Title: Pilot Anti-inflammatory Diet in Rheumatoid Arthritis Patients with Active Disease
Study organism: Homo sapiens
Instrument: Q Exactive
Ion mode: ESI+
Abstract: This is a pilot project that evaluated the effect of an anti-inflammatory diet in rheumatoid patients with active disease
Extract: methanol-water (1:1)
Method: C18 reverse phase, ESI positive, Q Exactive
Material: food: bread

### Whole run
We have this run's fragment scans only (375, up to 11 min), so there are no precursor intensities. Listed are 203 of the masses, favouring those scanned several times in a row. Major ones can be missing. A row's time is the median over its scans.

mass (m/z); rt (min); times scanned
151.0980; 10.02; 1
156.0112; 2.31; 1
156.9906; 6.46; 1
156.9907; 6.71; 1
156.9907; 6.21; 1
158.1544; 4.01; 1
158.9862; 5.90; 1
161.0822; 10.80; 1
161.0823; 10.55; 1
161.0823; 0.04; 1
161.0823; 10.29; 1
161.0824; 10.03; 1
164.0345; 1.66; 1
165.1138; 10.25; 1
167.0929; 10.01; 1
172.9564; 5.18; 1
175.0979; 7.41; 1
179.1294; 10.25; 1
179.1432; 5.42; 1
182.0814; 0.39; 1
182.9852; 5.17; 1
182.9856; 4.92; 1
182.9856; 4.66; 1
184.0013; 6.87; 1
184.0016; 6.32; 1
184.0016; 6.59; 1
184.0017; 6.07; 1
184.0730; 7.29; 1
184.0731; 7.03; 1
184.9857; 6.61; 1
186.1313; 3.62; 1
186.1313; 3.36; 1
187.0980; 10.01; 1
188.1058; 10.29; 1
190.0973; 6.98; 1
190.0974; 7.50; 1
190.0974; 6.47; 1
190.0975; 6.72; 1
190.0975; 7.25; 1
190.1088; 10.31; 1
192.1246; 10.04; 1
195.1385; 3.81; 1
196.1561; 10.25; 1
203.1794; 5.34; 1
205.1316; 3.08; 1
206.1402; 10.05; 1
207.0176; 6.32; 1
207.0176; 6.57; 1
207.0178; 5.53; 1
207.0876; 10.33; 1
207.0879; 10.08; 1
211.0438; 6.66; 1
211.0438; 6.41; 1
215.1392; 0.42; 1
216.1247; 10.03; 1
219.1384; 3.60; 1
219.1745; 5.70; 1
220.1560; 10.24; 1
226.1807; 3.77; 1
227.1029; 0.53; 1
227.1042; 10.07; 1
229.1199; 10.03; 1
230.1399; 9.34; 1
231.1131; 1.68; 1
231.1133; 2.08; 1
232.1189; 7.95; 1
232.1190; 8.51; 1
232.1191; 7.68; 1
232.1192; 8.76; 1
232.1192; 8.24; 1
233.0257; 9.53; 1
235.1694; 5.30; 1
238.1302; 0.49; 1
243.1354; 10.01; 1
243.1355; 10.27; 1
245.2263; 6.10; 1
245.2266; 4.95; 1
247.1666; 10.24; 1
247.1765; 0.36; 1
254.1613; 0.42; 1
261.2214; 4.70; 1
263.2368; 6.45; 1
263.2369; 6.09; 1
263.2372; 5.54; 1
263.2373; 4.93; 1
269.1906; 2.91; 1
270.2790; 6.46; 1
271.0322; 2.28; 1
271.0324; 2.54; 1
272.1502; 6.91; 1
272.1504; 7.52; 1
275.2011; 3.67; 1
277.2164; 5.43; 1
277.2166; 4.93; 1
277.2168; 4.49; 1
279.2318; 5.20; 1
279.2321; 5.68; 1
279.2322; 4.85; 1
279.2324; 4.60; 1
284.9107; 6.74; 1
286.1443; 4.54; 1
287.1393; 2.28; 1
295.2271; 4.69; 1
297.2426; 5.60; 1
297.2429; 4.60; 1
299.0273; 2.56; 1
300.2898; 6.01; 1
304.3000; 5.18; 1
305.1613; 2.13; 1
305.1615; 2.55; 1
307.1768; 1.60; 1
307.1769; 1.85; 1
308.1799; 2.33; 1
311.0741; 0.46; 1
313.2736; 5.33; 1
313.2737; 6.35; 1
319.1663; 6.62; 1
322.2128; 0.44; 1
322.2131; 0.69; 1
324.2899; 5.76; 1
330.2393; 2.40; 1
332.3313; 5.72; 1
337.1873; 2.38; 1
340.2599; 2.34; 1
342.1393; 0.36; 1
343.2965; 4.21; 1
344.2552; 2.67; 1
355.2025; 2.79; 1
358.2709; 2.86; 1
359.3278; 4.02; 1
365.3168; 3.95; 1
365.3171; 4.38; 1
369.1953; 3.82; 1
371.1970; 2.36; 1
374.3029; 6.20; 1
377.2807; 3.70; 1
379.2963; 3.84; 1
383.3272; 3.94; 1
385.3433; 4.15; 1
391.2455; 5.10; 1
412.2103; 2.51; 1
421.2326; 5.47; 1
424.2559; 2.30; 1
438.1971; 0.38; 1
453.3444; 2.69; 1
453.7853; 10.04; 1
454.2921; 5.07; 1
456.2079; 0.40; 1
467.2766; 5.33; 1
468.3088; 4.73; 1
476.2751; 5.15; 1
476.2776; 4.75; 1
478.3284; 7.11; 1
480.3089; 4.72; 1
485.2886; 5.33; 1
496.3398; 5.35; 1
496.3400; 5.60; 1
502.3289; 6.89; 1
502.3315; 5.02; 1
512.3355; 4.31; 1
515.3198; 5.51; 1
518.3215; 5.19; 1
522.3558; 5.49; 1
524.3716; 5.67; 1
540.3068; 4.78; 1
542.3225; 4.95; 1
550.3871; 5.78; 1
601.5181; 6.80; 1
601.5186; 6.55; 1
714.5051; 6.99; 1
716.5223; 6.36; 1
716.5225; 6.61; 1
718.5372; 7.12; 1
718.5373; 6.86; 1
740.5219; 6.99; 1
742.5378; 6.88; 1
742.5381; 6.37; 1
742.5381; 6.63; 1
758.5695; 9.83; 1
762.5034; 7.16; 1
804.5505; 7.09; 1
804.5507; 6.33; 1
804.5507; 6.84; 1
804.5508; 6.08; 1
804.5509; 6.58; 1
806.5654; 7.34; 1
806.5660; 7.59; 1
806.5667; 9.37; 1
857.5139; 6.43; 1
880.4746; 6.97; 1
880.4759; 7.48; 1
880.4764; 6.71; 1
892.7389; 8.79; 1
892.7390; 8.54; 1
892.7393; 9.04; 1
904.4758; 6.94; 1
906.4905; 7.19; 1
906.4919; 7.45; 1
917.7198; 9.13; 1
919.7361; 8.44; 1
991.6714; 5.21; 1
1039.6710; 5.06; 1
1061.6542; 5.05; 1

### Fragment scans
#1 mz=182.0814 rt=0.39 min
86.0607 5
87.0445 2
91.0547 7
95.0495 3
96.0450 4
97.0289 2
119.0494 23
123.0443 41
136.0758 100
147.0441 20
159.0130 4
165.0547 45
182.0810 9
C9H11NO3, seen as [M+H]+. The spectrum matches Tyrosine, NC(Cc1ccc(O)cc1)C(=O)O (MSI level 2). Compound class: Organic acids and derivatives > Carboxylic acids and derivatives.
Assigned peaks: 91.0547 C7H7+ (loss of C2H5NO3) | 95.0495 C6H7O+ (loss of C3H5NO2) | 119.0494 C8H7O+ (loss of CH5NO2) | 123.0443 C7H7O2+ (loss of C2H5NO) | 136.0758 C8H10NO+ (loss of CH2O2) | 147.0441 C9H7O2+ (loss of H2O + NH3) | 165.0547 C9H9O3+ (loss of NH3) | 182.0810 C9H12NO3+ precursor

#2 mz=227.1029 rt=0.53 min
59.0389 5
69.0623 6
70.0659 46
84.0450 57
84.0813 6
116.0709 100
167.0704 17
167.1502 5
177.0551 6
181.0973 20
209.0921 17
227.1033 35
[M+H]+ of PyroGlu-Pro (C10H14N2O4); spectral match. O=C1CCC(C(=O)N2CCCC2C(=O)O)N1 Stereochemistry is not determined. Belongs to Organic acids and derivatives > Carboxylic acids and derivatives.
Assigned peaks: 70.0659 C4H8N+ pyrrolinium (proline/pyrrolidine immonium) | 84.0450 C4H6NO+ (piece *C1CCC(=O)N1) | 84.0813 C5H10N+ (loss of C5H5NO4) | 116.0709 C5H10NO2+ (loss of C5H5NO2) | 167.0704 C9H11O3+ (loss of CH4N2O) | 181.0973 C9H13N2O2+ (loss of CH2O2) | 209.0921 C10H13N2O3+ (loss of H2O) | 227.1033 C10H15N2O4+ precursor

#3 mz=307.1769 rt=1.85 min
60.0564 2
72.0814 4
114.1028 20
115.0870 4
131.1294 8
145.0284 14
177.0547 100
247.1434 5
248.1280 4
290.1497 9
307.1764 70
Feruloyl agmatine, C15H22N4O3, [M+H]+, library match (level 2). SMILES COc1cc(C=CC(=O)NCCCCN=C(N)N)ccc1O. Belongs to Cinnamic acids and derivatives.
Assigned peaks: 72.0814 C4H10N+ | 114.1028 C5H12N3+ (piece *CCCCN=C(N)N) | 131.1294 C5H15N4+ (piece *NCCCCN=C(N)N) | 145.0284 C9H5O2+ (loss of C6H18N4O) | 177.0547 C10H9O3+ feruloyl acylium | 307.1764 C15H23N4O3+ precursor

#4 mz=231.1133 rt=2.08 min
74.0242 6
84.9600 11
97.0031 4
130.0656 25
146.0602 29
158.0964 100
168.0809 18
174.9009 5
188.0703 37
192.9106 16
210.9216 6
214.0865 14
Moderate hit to Tetrahydroharman-3-carboxylic acid, CC1NC(C(=O)O)Cc2c1[nH]c1ccccc21; C13H14N2O2 as [M+H]+. The formula is firmer than the structure. (Harmala alkaloids).
Assigned peaks: 74.0242 C2H4NO2+ (loss of C11H11N) | 130.0656 C9H8N+ (loss of C4H7NO2) | 146.0602 C9H8NO+ (loss of C4H7NO) | 158.0964 C11H12N+ (loss of C2H3NO2) | 168.0809 C12H10N+ (loss of CH5NO2) | 188.0703 C11H10NO2+ (loss of C2H5N) | 214.0865 C13H12NO2+ (loss of NH3)

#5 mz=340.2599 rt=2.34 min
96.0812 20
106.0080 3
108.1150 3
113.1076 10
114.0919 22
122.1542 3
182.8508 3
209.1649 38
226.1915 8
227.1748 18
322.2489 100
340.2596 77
Likely O=C1CCCCCNC(=O)CCCCCNC(=O)CCCCCN1 (C18H33N3O3, [M+H]+). Likely class: Lactams.
Chance of each structure for C18H33N3O3 [M+H]+: O=C1CCCCCNC(=O)CCCCCNC(=O)CCCCCN1 0.74 | not listed 0.26
Assigned peaks: 96.0812 C6H10N+ | 113.1076 C6H13N2+ | 114.0919 C6H12NO+ | 209.1649 C12H21N2O+ (loss of C6H13NO2) | 226.1915 C12H24N3O+ (loss of C6H10O2) | 322.2489 C18H32N3O2+ (loss of H2O) | 340.2596 C18H34N3O3+ precursor

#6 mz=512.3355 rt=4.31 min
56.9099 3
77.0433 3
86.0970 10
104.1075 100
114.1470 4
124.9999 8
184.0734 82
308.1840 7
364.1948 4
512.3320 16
A weak lead: LPC 16:0;O, C24H50NO8P, [M+H]+.
Assigned peaks: 86.0970 C5H12N+ | 104.1075 C5H14NO+ | 124.9999 C2H6O4P+ | 184.0734 C5H15NO4P+ | 512.3320 C24H51NO8P+ precursor

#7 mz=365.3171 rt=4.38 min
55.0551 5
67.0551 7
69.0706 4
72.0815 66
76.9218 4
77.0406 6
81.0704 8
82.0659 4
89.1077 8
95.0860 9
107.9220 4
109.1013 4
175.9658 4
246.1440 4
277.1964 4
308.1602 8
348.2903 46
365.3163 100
A weak lead: FA 18:3;O amide of putrescine, C22H40N2O2, [M+H]+.
Assigned peaks: 55.0551 C4H7+ | 67.0551 C5H7+ | 69.0706 C5H9+ | 72.0815 C4H10N+ | 81.0704 C6H9+ | 82.0659 C5H8N+ | 89.1077 C4H13N2+ | 95.0860 C7H11+ | 109.1013 C8H13+ | 348.2903 C22H38NO2+ (loss of NH3) | 365.3163 C22H41N2O2+ precursor

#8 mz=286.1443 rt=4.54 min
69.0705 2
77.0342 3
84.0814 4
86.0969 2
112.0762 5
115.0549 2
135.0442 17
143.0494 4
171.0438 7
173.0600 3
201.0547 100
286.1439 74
Putatively Piperine (C17H19NO3, [M+H]+): O=C(C=CC=Cc1ccc2c(c1)OCO2)N1CCCCC1. Class: Alkaloids and derivatives.
Assigned peaks: 84.0814 C5H10N+ tetrahydropyridinium (piperidine type) | 86.0969 C5H12N+ (piece *N1CCCCC1) | 112.0762 C6H10NO+ (piece *C(=O)N1CCCCC1) | 115.0549 C9H7+ (loss of C8H13NO3) | 135.0442 C8H7O2+ (loss of C9H13NO) | 143.0494 C10H7O+ (loss of C7H13NO2) | 171.0438 C11H7O2+ (loss of C6H13NO) | 173.0600 C11H9O2+ (piece *C=CC=Cc1ccc2c(c1)OCO2) | 201.0547 C12H9O3+ (piece *C(=O)C=CC=Cc1ccc2c(c1)OCO2) | 286.1439 C17H20NO3+ precursor

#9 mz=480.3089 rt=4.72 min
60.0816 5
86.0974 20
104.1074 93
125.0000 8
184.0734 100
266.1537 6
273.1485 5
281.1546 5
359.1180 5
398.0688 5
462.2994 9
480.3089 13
Level 3: LPC 15:1 | C23H46NO7P | [M+H]+.
Assigned peaks: 60.0816 C3H10N+ | 86.0974 C5H12N+ | 104.1074 C5H14NO+ | 125.0000 C2H6O4P+ | 184.0734 C5H15NO4P+ | 266.1537 C11H25NO4P+ | 462.2994 C23H45NO6P+ (loss of H2O) | 480.3089 C23H47NO7P+ precursor

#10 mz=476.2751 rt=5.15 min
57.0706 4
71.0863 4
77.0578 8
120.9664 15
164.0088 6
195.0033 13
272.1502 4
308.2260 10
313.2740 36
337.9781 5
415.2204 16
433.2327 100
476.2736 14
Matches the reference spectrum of LPE 16:0: C21H44NO7P, ion [M+Na]+. Class: lysophosphatidylethanolamine.
Assigned peaks: 164.0088 C2H8NNaO4P+ | 195.0033 C3H9NaO6P+ | 313.2740 C19H37O3+ (loss of C2H7NNaO4P) | 433.2327 C19H39NaO7P+ (loss of C2H5N) | 476.2736 C21H44NNaO7P+ precursor

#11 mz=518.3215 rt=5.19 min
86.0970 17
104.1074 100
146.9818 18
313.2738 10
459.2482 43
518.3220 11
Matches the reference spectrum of LPC 16:0: C24H50NO7P, ion [M+Na]+. The spectrum gives chain length, not branching or attachment site. Belongs to lysophosphatidylcholine.
Assigned peaks: 86.0970 C5H12N+ | 104.1074 C5H14NO+ | 146.9818 C2H5NaO4P+ | 313.2738 C19H37O3+ | 459.2482 C21H41NaO7P+ (loss of C3H9N) | 518.3220 C24H50NNaO7P+ precursor

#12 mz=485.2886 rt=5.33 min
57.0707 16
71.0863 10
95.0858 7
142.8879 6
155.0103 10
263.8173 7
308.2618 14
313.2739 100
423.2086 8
A weak lead: LPG 16:0, C22H45O9P, [M+H]+.
Assigned peaks: 57.0707 C4H9+ | 71.0863 C5H11+ | 95.0858 C7H11+ | 155.0103 C3H8O5P+ | 313.2739 C19H37O3+ (loss of C3H9O6P)

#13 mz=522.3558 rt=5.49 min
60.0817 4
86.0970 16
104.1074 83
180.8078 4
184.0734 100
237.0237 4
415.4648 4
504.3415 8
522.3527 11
Lipid: LPC 18:1 (C26H52NO7P, [M+H]+). Double-bond position and branching are not determined.
Assigned peaks: 86.0970 C5H12N+ | 104.1074 C5H14NO+ | 184.0734 C5H15NO4P+ | 522.3527 C26H53NO7P+ precursor

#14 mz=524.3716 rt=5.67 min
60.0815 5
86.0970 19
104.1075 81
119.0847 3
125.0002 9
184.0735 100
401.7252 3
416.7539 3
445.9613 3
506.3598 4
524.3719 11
Fragments are those of a lysophosphatidylcholine. Mass fits LPC 18:0, C26H54NO7P, as [M+H]+.
Assigned peaks: 60.0815 C3H10N+ | 86.0970 C5H12N+ | 104.1075 C5H14NO+ | 125.0002 C2H6O4P+ | 184.0735 C5H15NO4P+ | 524.3719 C26H55NO7P+ precursor

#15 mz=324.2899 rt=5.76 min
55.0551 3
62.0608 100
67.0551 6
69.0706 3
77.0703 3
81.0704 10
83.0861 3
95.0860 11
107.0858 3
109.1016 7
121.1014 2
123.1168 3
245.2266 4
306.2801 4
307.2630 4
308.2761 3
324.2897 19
[M+H]+ of NAE 18:2, C20H37NO2.
Assigned peaks: 62.0608 C2H8NO+ | 67.0551 C5H7+ | 81.0704 C6H9+ | 95.0860 C7H11+ | 109.1016 C8H13+ | 306.2801 C20H36NO+ (loss of H2O) | 324.2897 C20H38NO2+ precursor

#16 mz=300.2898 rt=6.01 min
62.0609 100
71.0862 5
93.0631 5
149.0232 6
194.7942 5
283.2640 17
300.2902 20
NAE 16:0, C18H37NO2, [M+H]+; N-acylethanolamine by its class-specific fragments. The spectrum gives chain length, not branching or attachment site.
Assigned peaks: 62.0609 C2H8NO+ | 71.0862 C5H11+ | 283.2640 C18H35O2+ (loss of NH3) | 300.2902 C18H38NO2+ precursor

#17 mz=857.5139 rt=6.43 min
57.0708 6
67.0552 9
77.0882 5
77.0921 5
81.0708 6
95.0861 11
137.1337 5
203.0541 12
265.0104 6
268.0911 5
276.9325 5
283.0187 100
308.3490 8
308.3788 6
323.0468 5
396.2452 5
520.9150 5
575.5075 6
[M+Na]+ of PI 34:2, C43H79O13P.
Assigned peaks: 57.0708 C4H9+ | 67.0552 C5H7+ | 81.0708 C6H9+ | 95.0861 C7H11+ | 137.1337 C10H17+ | 203.0541 C6H12NaO6+ | 283.0187 C6H13NaO9P+ | 575.5075 C37H67O4+

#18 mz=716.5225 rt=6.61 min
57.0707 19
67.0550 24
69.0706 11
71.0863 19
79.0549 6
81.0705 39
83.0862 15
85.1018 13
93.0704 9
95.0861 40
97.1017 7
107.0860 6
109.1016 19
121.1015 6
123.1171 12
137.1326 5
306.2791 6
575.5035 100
Fragments are those of a phosphatidylethanolamine. Mass fits PE 34:2, C39H74NO8P, as [M+H]+. Only the total of carbons and double bonds is known.
Assigned peaks: 57.0707 C4H9+ | 67.0550 C5H7+ | 69.0706 C5H9+ | 71.0863 C5H11+ | 79.0549 C6H7+ | 81.0705 C6H9+ | 83.0862 C6H11+ | 85.1018 C6H13+ | 93.0704 C7H9+ | 95.0861 C7H11+ | 97.1017 C7H13+ | 107.0860 C8H11+ | 109.1016 C8H13+ | 121.1015 C9H13+ | 123.1171 C9H15+ | 137.1326 C10H17+ | 306.2791 C20H36NO+ | 575.5035 C37H67O4+ (loss of C2H8NO4P)

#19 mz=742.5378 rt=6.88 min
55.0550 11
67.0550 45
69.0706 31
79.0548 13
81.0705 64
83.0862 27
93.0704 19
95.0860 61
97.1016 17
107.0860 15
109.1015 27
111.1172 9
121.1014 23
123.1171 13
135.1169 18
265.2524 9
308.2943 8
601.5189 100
PE 36:3, C41H76NO8P, [M+H]+; phosphatidylethanolamine by its class-specific fragments. Only the total of carbons and double bonds is known.
Assigned peaks: 55.0550 C4H7+ | 67.0550 C5H7+ | 69.0706 C5H9+ | 79.0548 C6H7+ | 81.0705 C6H9+ | 83.0862 C6H11+ | 93.0704 C7H9+ | 95.0860 C7H11+ | 97.1016 C7H13+ | 107.0860 C8H11+ | 109.1015 C8H13+ | 111.1172 C8H15+ | 121.1014 C9H13+ | 123.1171 C9H15+ | 135.1169 C10H15+ | 265.2524 C18H33O+ | 308.2943 C20H38NO+ | 601.5189 C39H69O4+ (loss of C2H8NO4P)

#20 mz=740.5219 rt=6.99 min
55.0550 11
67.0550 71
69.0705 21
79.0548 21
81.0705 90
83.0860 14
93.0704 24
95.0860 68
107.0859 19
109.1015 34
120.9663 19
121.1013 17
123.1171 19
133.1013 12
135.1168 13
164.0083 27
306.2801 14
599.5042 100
Level 3: PE 36:4 | C41H74NO8P | [M+H]+. Only the total of carbons and double bonds is known.
Assigned peaks: 55.0550 C4H7+ | 67.0550 C5H7+ | 69.0705 C5H9+ | 79.0548 C6H7+ | 81.0705 C6H9+ | 83.0860 C6H11+ | 93.0704 C7H9+ | 95.0860 C7H11+ | 107.0859 C8H11+ | 109.1015 C8H13+ | 121.1013 C9H13+ | 123.1171 C9H15+ | 133.1013 C10H13+ | 135.1168 C10H15+ | 306.2801 C20H36NO+ | 599.5042 C39H67O4+ (loss of C2H8NO4P)

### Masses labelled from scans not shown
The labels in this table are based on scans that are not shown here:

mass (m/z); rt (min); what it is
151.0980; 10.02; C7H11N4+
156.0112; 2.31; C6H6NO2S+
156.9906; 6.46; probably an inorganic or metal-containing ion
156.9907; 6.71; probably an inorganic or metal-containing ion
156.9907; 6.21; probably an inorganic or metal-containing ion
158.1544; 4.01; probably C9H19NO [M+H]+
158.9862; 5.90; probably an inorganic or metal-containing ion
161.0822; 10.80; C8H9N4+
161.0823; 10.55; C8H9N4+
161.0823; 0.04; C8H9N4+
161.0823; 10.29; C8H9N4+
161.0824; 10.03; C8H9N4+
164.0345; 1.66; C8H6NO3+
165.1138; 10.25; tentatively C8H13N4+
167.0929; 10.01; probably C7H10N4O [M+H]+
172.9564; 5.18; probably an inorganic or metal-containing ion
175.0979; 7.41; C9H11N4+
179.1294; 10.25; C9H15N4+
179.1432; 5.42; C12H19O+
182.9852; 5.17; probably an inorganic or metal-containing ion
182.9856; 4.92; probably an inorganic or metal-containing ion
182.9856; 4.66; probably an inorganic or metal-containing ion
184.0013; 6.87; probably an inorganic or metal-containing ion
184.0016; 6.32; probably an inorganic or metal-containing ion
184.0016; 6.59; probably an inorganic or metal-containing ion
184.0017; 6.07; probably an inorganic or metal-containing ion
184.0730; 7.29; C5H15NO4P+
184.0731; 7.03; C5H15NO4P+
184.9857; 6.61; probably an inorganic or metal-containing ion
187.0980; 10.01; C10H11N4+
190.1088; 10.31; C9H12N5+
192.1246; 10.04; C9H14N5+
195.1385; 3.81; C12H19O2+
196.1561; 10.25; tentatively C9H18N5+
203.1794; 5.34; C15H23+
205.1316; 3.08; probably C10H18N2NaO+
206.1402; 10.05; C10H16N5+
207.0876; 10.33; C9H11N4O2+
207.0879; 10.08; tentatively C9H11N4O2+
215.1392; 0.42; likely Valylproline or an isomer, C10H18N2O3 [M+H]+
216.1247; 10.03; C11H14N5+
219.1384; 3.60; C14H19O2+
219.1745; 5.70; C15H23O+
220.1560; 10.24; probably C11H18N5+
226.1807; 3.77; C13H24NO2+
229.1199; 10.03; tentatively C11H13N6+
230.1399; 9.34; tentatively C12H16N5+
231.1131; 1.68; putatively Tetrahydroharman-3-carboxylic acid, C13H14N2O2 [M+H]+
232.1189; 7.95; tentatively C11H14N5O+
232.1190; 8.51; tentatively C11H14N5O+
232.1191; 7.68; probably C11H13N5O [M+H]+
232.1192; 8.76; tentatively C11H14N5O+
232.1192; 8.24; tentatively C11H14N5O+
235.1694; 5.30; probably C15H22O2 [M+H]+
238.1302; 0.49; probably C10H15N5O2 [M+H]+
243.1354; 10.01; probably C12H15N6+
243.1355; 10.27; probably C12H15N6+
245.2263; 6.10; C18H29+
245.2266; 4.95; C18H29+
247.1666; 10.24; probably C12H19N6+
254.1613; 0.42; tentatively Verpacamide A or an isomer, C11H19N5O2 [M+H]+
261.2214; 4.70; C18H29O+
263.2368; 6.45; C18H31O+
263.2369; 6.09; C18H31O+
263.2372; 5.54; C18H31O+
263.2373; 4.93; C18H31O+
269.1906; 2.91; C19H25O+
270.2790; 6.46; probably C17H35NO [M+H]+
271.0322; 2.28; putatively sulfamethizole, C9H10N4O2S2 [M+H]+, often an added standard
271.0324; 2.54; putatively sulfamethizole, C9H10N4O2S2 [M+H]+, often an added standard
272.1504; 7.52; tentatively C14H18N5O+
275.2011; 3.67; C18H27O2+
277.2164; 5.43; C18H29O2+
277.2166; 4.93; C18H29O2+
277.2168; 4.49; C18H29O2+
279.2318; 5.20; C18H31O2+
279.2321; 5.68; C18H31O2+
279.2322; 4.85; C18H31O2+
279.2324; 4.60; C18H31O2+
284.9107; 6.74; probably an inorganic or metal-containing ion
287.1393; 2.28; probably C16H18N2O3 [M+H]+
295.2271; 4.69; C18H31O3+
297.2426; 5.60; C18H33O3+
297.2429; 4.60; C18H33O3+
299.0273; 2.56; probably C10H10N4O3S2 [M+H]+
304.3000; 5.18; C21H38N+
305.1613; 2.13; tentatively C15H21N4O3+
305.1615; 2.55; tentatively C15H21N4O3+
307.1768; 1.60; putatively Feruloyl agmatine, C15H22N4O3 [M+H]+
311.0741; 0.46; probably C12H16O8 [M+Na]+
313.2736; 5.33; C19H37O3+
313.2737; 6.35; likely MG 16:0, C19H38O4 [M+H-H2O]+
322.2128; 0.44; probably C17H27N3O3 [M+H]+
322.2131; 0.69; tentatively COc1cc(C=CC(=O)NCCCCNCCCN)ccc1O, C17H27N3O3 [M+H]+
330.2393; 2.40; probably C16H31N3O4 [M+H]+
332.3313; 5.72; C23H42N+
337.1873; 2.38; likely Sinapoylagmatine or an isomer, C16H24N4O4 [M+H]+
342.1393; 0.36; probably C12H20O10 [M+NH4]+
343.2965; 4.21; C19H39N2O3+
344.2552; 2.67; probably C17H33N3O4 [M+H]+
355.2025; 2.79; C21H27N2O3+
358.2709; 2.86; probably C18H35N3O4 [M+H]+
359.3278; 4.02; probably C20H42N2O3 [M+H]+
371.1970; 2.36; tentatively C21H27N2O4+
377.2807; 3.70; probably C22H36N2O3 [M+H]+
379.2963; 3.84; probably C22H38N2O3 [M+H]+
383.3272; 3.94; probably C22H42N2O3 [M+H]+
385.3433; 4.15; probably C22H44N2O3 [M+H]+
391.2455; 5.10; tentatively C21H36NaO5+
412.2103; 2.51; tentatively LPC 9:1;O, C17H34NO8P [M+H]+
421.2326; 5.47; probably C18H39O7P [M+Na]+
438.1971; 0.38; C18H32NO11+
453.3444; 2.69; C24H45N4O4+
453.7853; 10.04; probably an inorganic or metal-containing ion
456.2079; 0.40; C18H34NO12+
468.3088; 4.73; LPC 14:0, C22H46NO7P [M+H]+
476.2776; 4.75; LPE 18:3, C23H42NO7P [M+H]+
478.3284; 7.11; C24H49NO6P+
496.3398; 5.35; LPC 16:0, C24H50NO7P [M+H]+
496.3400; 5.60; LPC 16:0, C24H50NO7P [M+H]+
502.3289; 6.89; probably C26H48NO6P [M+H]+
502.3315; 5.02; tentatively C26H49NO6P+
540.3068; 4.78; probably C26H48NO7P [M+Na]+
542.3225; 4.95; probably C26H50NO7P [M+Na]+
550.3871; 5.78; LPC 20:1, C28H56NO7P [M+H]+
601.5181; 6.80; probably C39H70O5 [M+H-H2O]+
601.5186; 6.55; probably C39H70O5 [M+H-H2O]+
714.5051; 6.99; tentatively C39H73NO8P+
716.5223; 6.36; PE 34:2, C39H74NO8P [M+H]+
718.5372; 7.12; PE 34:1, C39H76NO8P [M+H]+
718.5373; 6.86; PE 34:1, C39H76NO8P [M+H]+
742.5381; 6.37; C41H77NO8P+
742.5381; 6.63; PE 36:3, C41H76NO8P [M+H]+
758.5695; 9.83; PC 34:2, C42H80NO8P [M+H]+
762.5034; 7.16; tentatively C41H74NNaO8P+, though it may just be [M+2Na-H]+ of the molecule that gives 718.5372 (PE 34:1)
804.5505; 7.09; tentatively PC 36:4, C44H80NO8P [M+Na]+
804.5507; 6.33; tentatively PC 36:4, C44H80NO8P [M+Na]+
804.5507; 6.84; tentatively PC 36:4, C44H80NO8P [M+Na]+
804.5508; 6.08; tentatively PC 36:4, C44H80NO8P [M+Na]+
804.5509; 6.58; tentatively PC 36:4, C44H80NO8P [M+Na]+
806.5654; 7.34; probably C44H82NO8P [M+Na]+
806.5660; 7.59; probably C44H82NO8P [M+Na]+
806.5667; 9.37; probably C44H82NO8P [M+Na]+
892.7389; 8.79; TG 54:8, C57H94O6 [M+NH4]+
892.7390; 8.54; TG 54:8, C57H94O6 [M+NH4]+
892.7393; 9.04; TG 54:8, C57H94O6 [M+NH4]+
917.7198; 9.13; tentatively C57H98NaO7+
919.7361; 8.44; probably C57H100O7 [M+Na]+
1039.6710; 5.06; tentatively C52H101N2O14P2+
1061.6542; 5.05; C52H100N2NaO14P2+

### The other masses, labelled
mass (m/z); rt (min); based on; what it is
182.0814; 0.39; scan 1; putatively Tyrosine, C9H11NO3 [M+H]+
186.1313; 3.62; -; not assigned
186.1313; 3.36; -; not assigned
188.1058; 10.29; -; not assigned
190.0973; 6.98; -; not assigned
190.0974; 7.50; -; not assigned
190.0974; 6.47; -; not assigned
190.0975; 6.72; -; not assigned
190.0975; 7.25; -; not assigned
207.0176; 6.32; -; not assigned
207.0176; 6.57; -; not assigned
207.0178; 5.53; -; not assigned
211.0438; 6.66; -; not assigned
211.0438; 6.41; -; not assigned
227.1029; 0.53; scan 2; putatively PyroGlu-Pro, C10H14N2O4 [M+H]+
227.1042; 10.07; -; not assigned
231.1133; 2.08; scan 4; tentatively Tetrahydroharman-3-carboxylic acid or an isomer, C13H14N2O2 [M+H]+
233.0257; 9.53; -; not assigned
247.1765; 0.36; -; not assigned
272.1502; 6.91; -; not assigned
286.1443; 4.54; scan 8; putatively Piperine, C17H19NO3 [M+H]+
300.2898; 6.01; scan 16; NAE 16:0, C18H37NO2 [M+H]+
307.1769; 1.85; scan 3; putatively Feruloyl agmatine, C15H22N4O3 [M+H]+
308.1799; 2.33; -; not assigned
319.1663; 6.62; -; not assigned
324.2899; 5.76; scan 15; NAE 18:2, C20H37NO2 [M+H]+
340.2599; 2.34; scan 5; likely O=C1CCCCCNC(=O)CCCCCNC(=O)CCCCCN1, C18H33N3O3 [M+H]+, usually a lab contaminant
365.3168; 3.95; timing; probably [M+H-H2O]+ of the molecule that gives 383.3272 (C22H42N2O3)
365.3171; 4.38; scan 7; tentatively FA 18:3;O amide of putrescine, C22H40N2O2 [M+H]+
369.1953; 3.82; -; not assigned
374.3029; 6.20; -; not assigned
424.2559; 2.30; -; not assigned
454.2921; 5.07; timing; probably [M+H]+ of the molecule that gives 476.2751 (putatively LPE 16:0)
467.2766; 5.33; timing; probably [M+H-H2O]+ of the molecule that gives 485.2886 (tentatively LPG 16:0)
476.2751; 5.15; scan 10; putatively LPE 16:0, C21H44NO7P [M+Na]+
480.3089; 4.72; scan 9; LPC 15:1, C23H46NO7P [M+H]+
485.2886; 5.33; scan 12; tentatively LPG 16:0, C22H45O9P [M+H]+
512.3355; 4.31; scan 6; tentatively LPC 16:0;O, C24H50NO8P [M+H]+
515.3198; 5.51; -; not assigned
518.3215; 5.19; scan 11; putatively LPC 16:0, C24H50NO7P [M+Na]+
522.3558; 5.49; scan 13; LPC 18:1, C26H52NO7P [M+H]+
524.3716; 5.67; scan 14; LPC 18:0, C26H54NO7P [M+H]+
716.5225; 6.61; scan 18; PE 34:2, C39H74NO8P [M+H]+
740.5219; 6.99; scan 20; PE 36:4, C41H74NO8P [M+H]+
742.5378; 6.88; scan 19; PE 36:3, C41H76NO8P [M+H]+
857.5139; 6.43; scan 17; PI 34:2, C43H79O13P [M+Na]+
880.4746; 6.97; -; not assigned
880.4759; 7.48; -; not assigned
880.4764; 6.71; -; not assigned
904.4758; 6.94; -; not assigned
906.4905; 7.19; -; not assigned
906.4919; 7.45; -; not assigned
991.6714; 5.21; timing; probably [2M+H]+ of the molecule that gives 518.3215 (putatively LPC 16:0)

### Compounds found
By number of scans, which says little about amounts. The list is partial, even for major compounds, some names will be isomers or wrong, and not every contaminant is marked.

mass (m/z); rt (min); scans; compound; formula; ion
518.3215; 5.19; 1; putatively LPC 16:0; C24H50NO7P; [M+Na]+
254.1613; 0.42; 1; tentatively Verpacamide A or an isomer; C11H19N5O2; [M+H]+
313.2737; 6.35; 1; likely MG 16:0; C19H38O4; [M+H-H2O]+
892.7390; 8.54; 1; TG 54:8; C57H94O6; [M+NH4]+
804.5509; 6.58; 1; tentatively PC 36:4; C44H80NO8P; [M+Na]+
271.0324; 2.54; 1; putatively sulfamethizole, often an added standard; C9H10N4O2S2; [M+H]+
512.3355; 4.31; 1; tentatively LPC 16:0;O; C24H50NO8P; [M+H]+
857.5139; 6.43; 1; PI 34:2; C43H79O13P; [M+Na]+
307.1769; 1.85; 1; putatively Feruloyl agmatine; C15H22N4O3; [M+H]+
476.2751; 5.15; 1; putatively LPE 16:0; C21H44NO7P; [M+Na]+
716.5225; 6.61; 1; PE 34:2; C39H74NO8P; [M+H]+
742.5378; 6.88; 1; PE 36:3; C41H76NO8P; [M+H]+
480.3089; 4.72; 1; LPC 15:1; C23H46NO7P; [M+H]+
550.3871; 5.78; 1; LPC 20:1; C28H56NO7P; [M+H]+
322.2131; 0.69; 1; tentatively COc1cc(C=CC(=O)NCCCCNCCCN)ccc1O; C17H27N3O3; [M+H]+
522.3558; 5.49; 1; LPC 18:1; C26H52NO7P; [M+H]+
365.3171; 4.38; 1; tentatively FA 18:3;O amide of putrescine; C22H40N2O2; [M+H]+
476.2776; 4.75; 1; LPE 18:3; C23H42NO7P; [M+H]+
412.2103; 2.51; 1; tentatively LPC 9:1;O; C17H34NO8P; [M+H]+
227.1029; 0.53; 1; putatively PyroGlu-Pro; C10H14N2O4; [M+H]+
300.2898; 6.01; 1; NAE 16:0; C18H37NO2; [M+H]+
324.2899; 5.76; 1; NAE 18:2; C20H37NO2; [M+H]+
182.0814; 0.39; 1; putatively Tyrosine; C9H11NO3; [M+H]+
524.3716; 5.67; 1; LPC 18:0; C26H54NO7P; [M+H]+
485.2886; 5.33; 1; tentatively LPG 16:0; C22H45O9P; [M+H]+
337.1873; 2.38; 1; likely Sinapoylagmatine or an isomer; C16H24N4O4; [M+H]+
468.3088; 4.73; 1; LPC 14:0; C22H46NO7P; [M+H]+
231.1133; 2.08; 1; tentatively Tetrahydroharman-3-carboxylic acid or an isomer; C13H14N2O2; [M+H]+
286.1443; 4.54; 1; putatively Piperine; C17H19NO3; [M+H]+
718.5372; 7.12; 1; PE 34:1; C39H76NO8P; [M+H]+
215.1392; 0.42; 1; likely Valylproline or an isomer; C10H18N2O3; [M+H]+
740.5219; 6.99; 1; PE 36:4; C41H74NO8P; [M+H]+
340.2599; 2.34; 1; likely O=C1CCCCCNC(=O)CCCCCNC(=O)CCCCCN1, usually a lab contaminant; C18H33N3O3; [M+H]+
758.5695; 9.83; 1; PC 34:2; C42H80NO8P; [M+H]+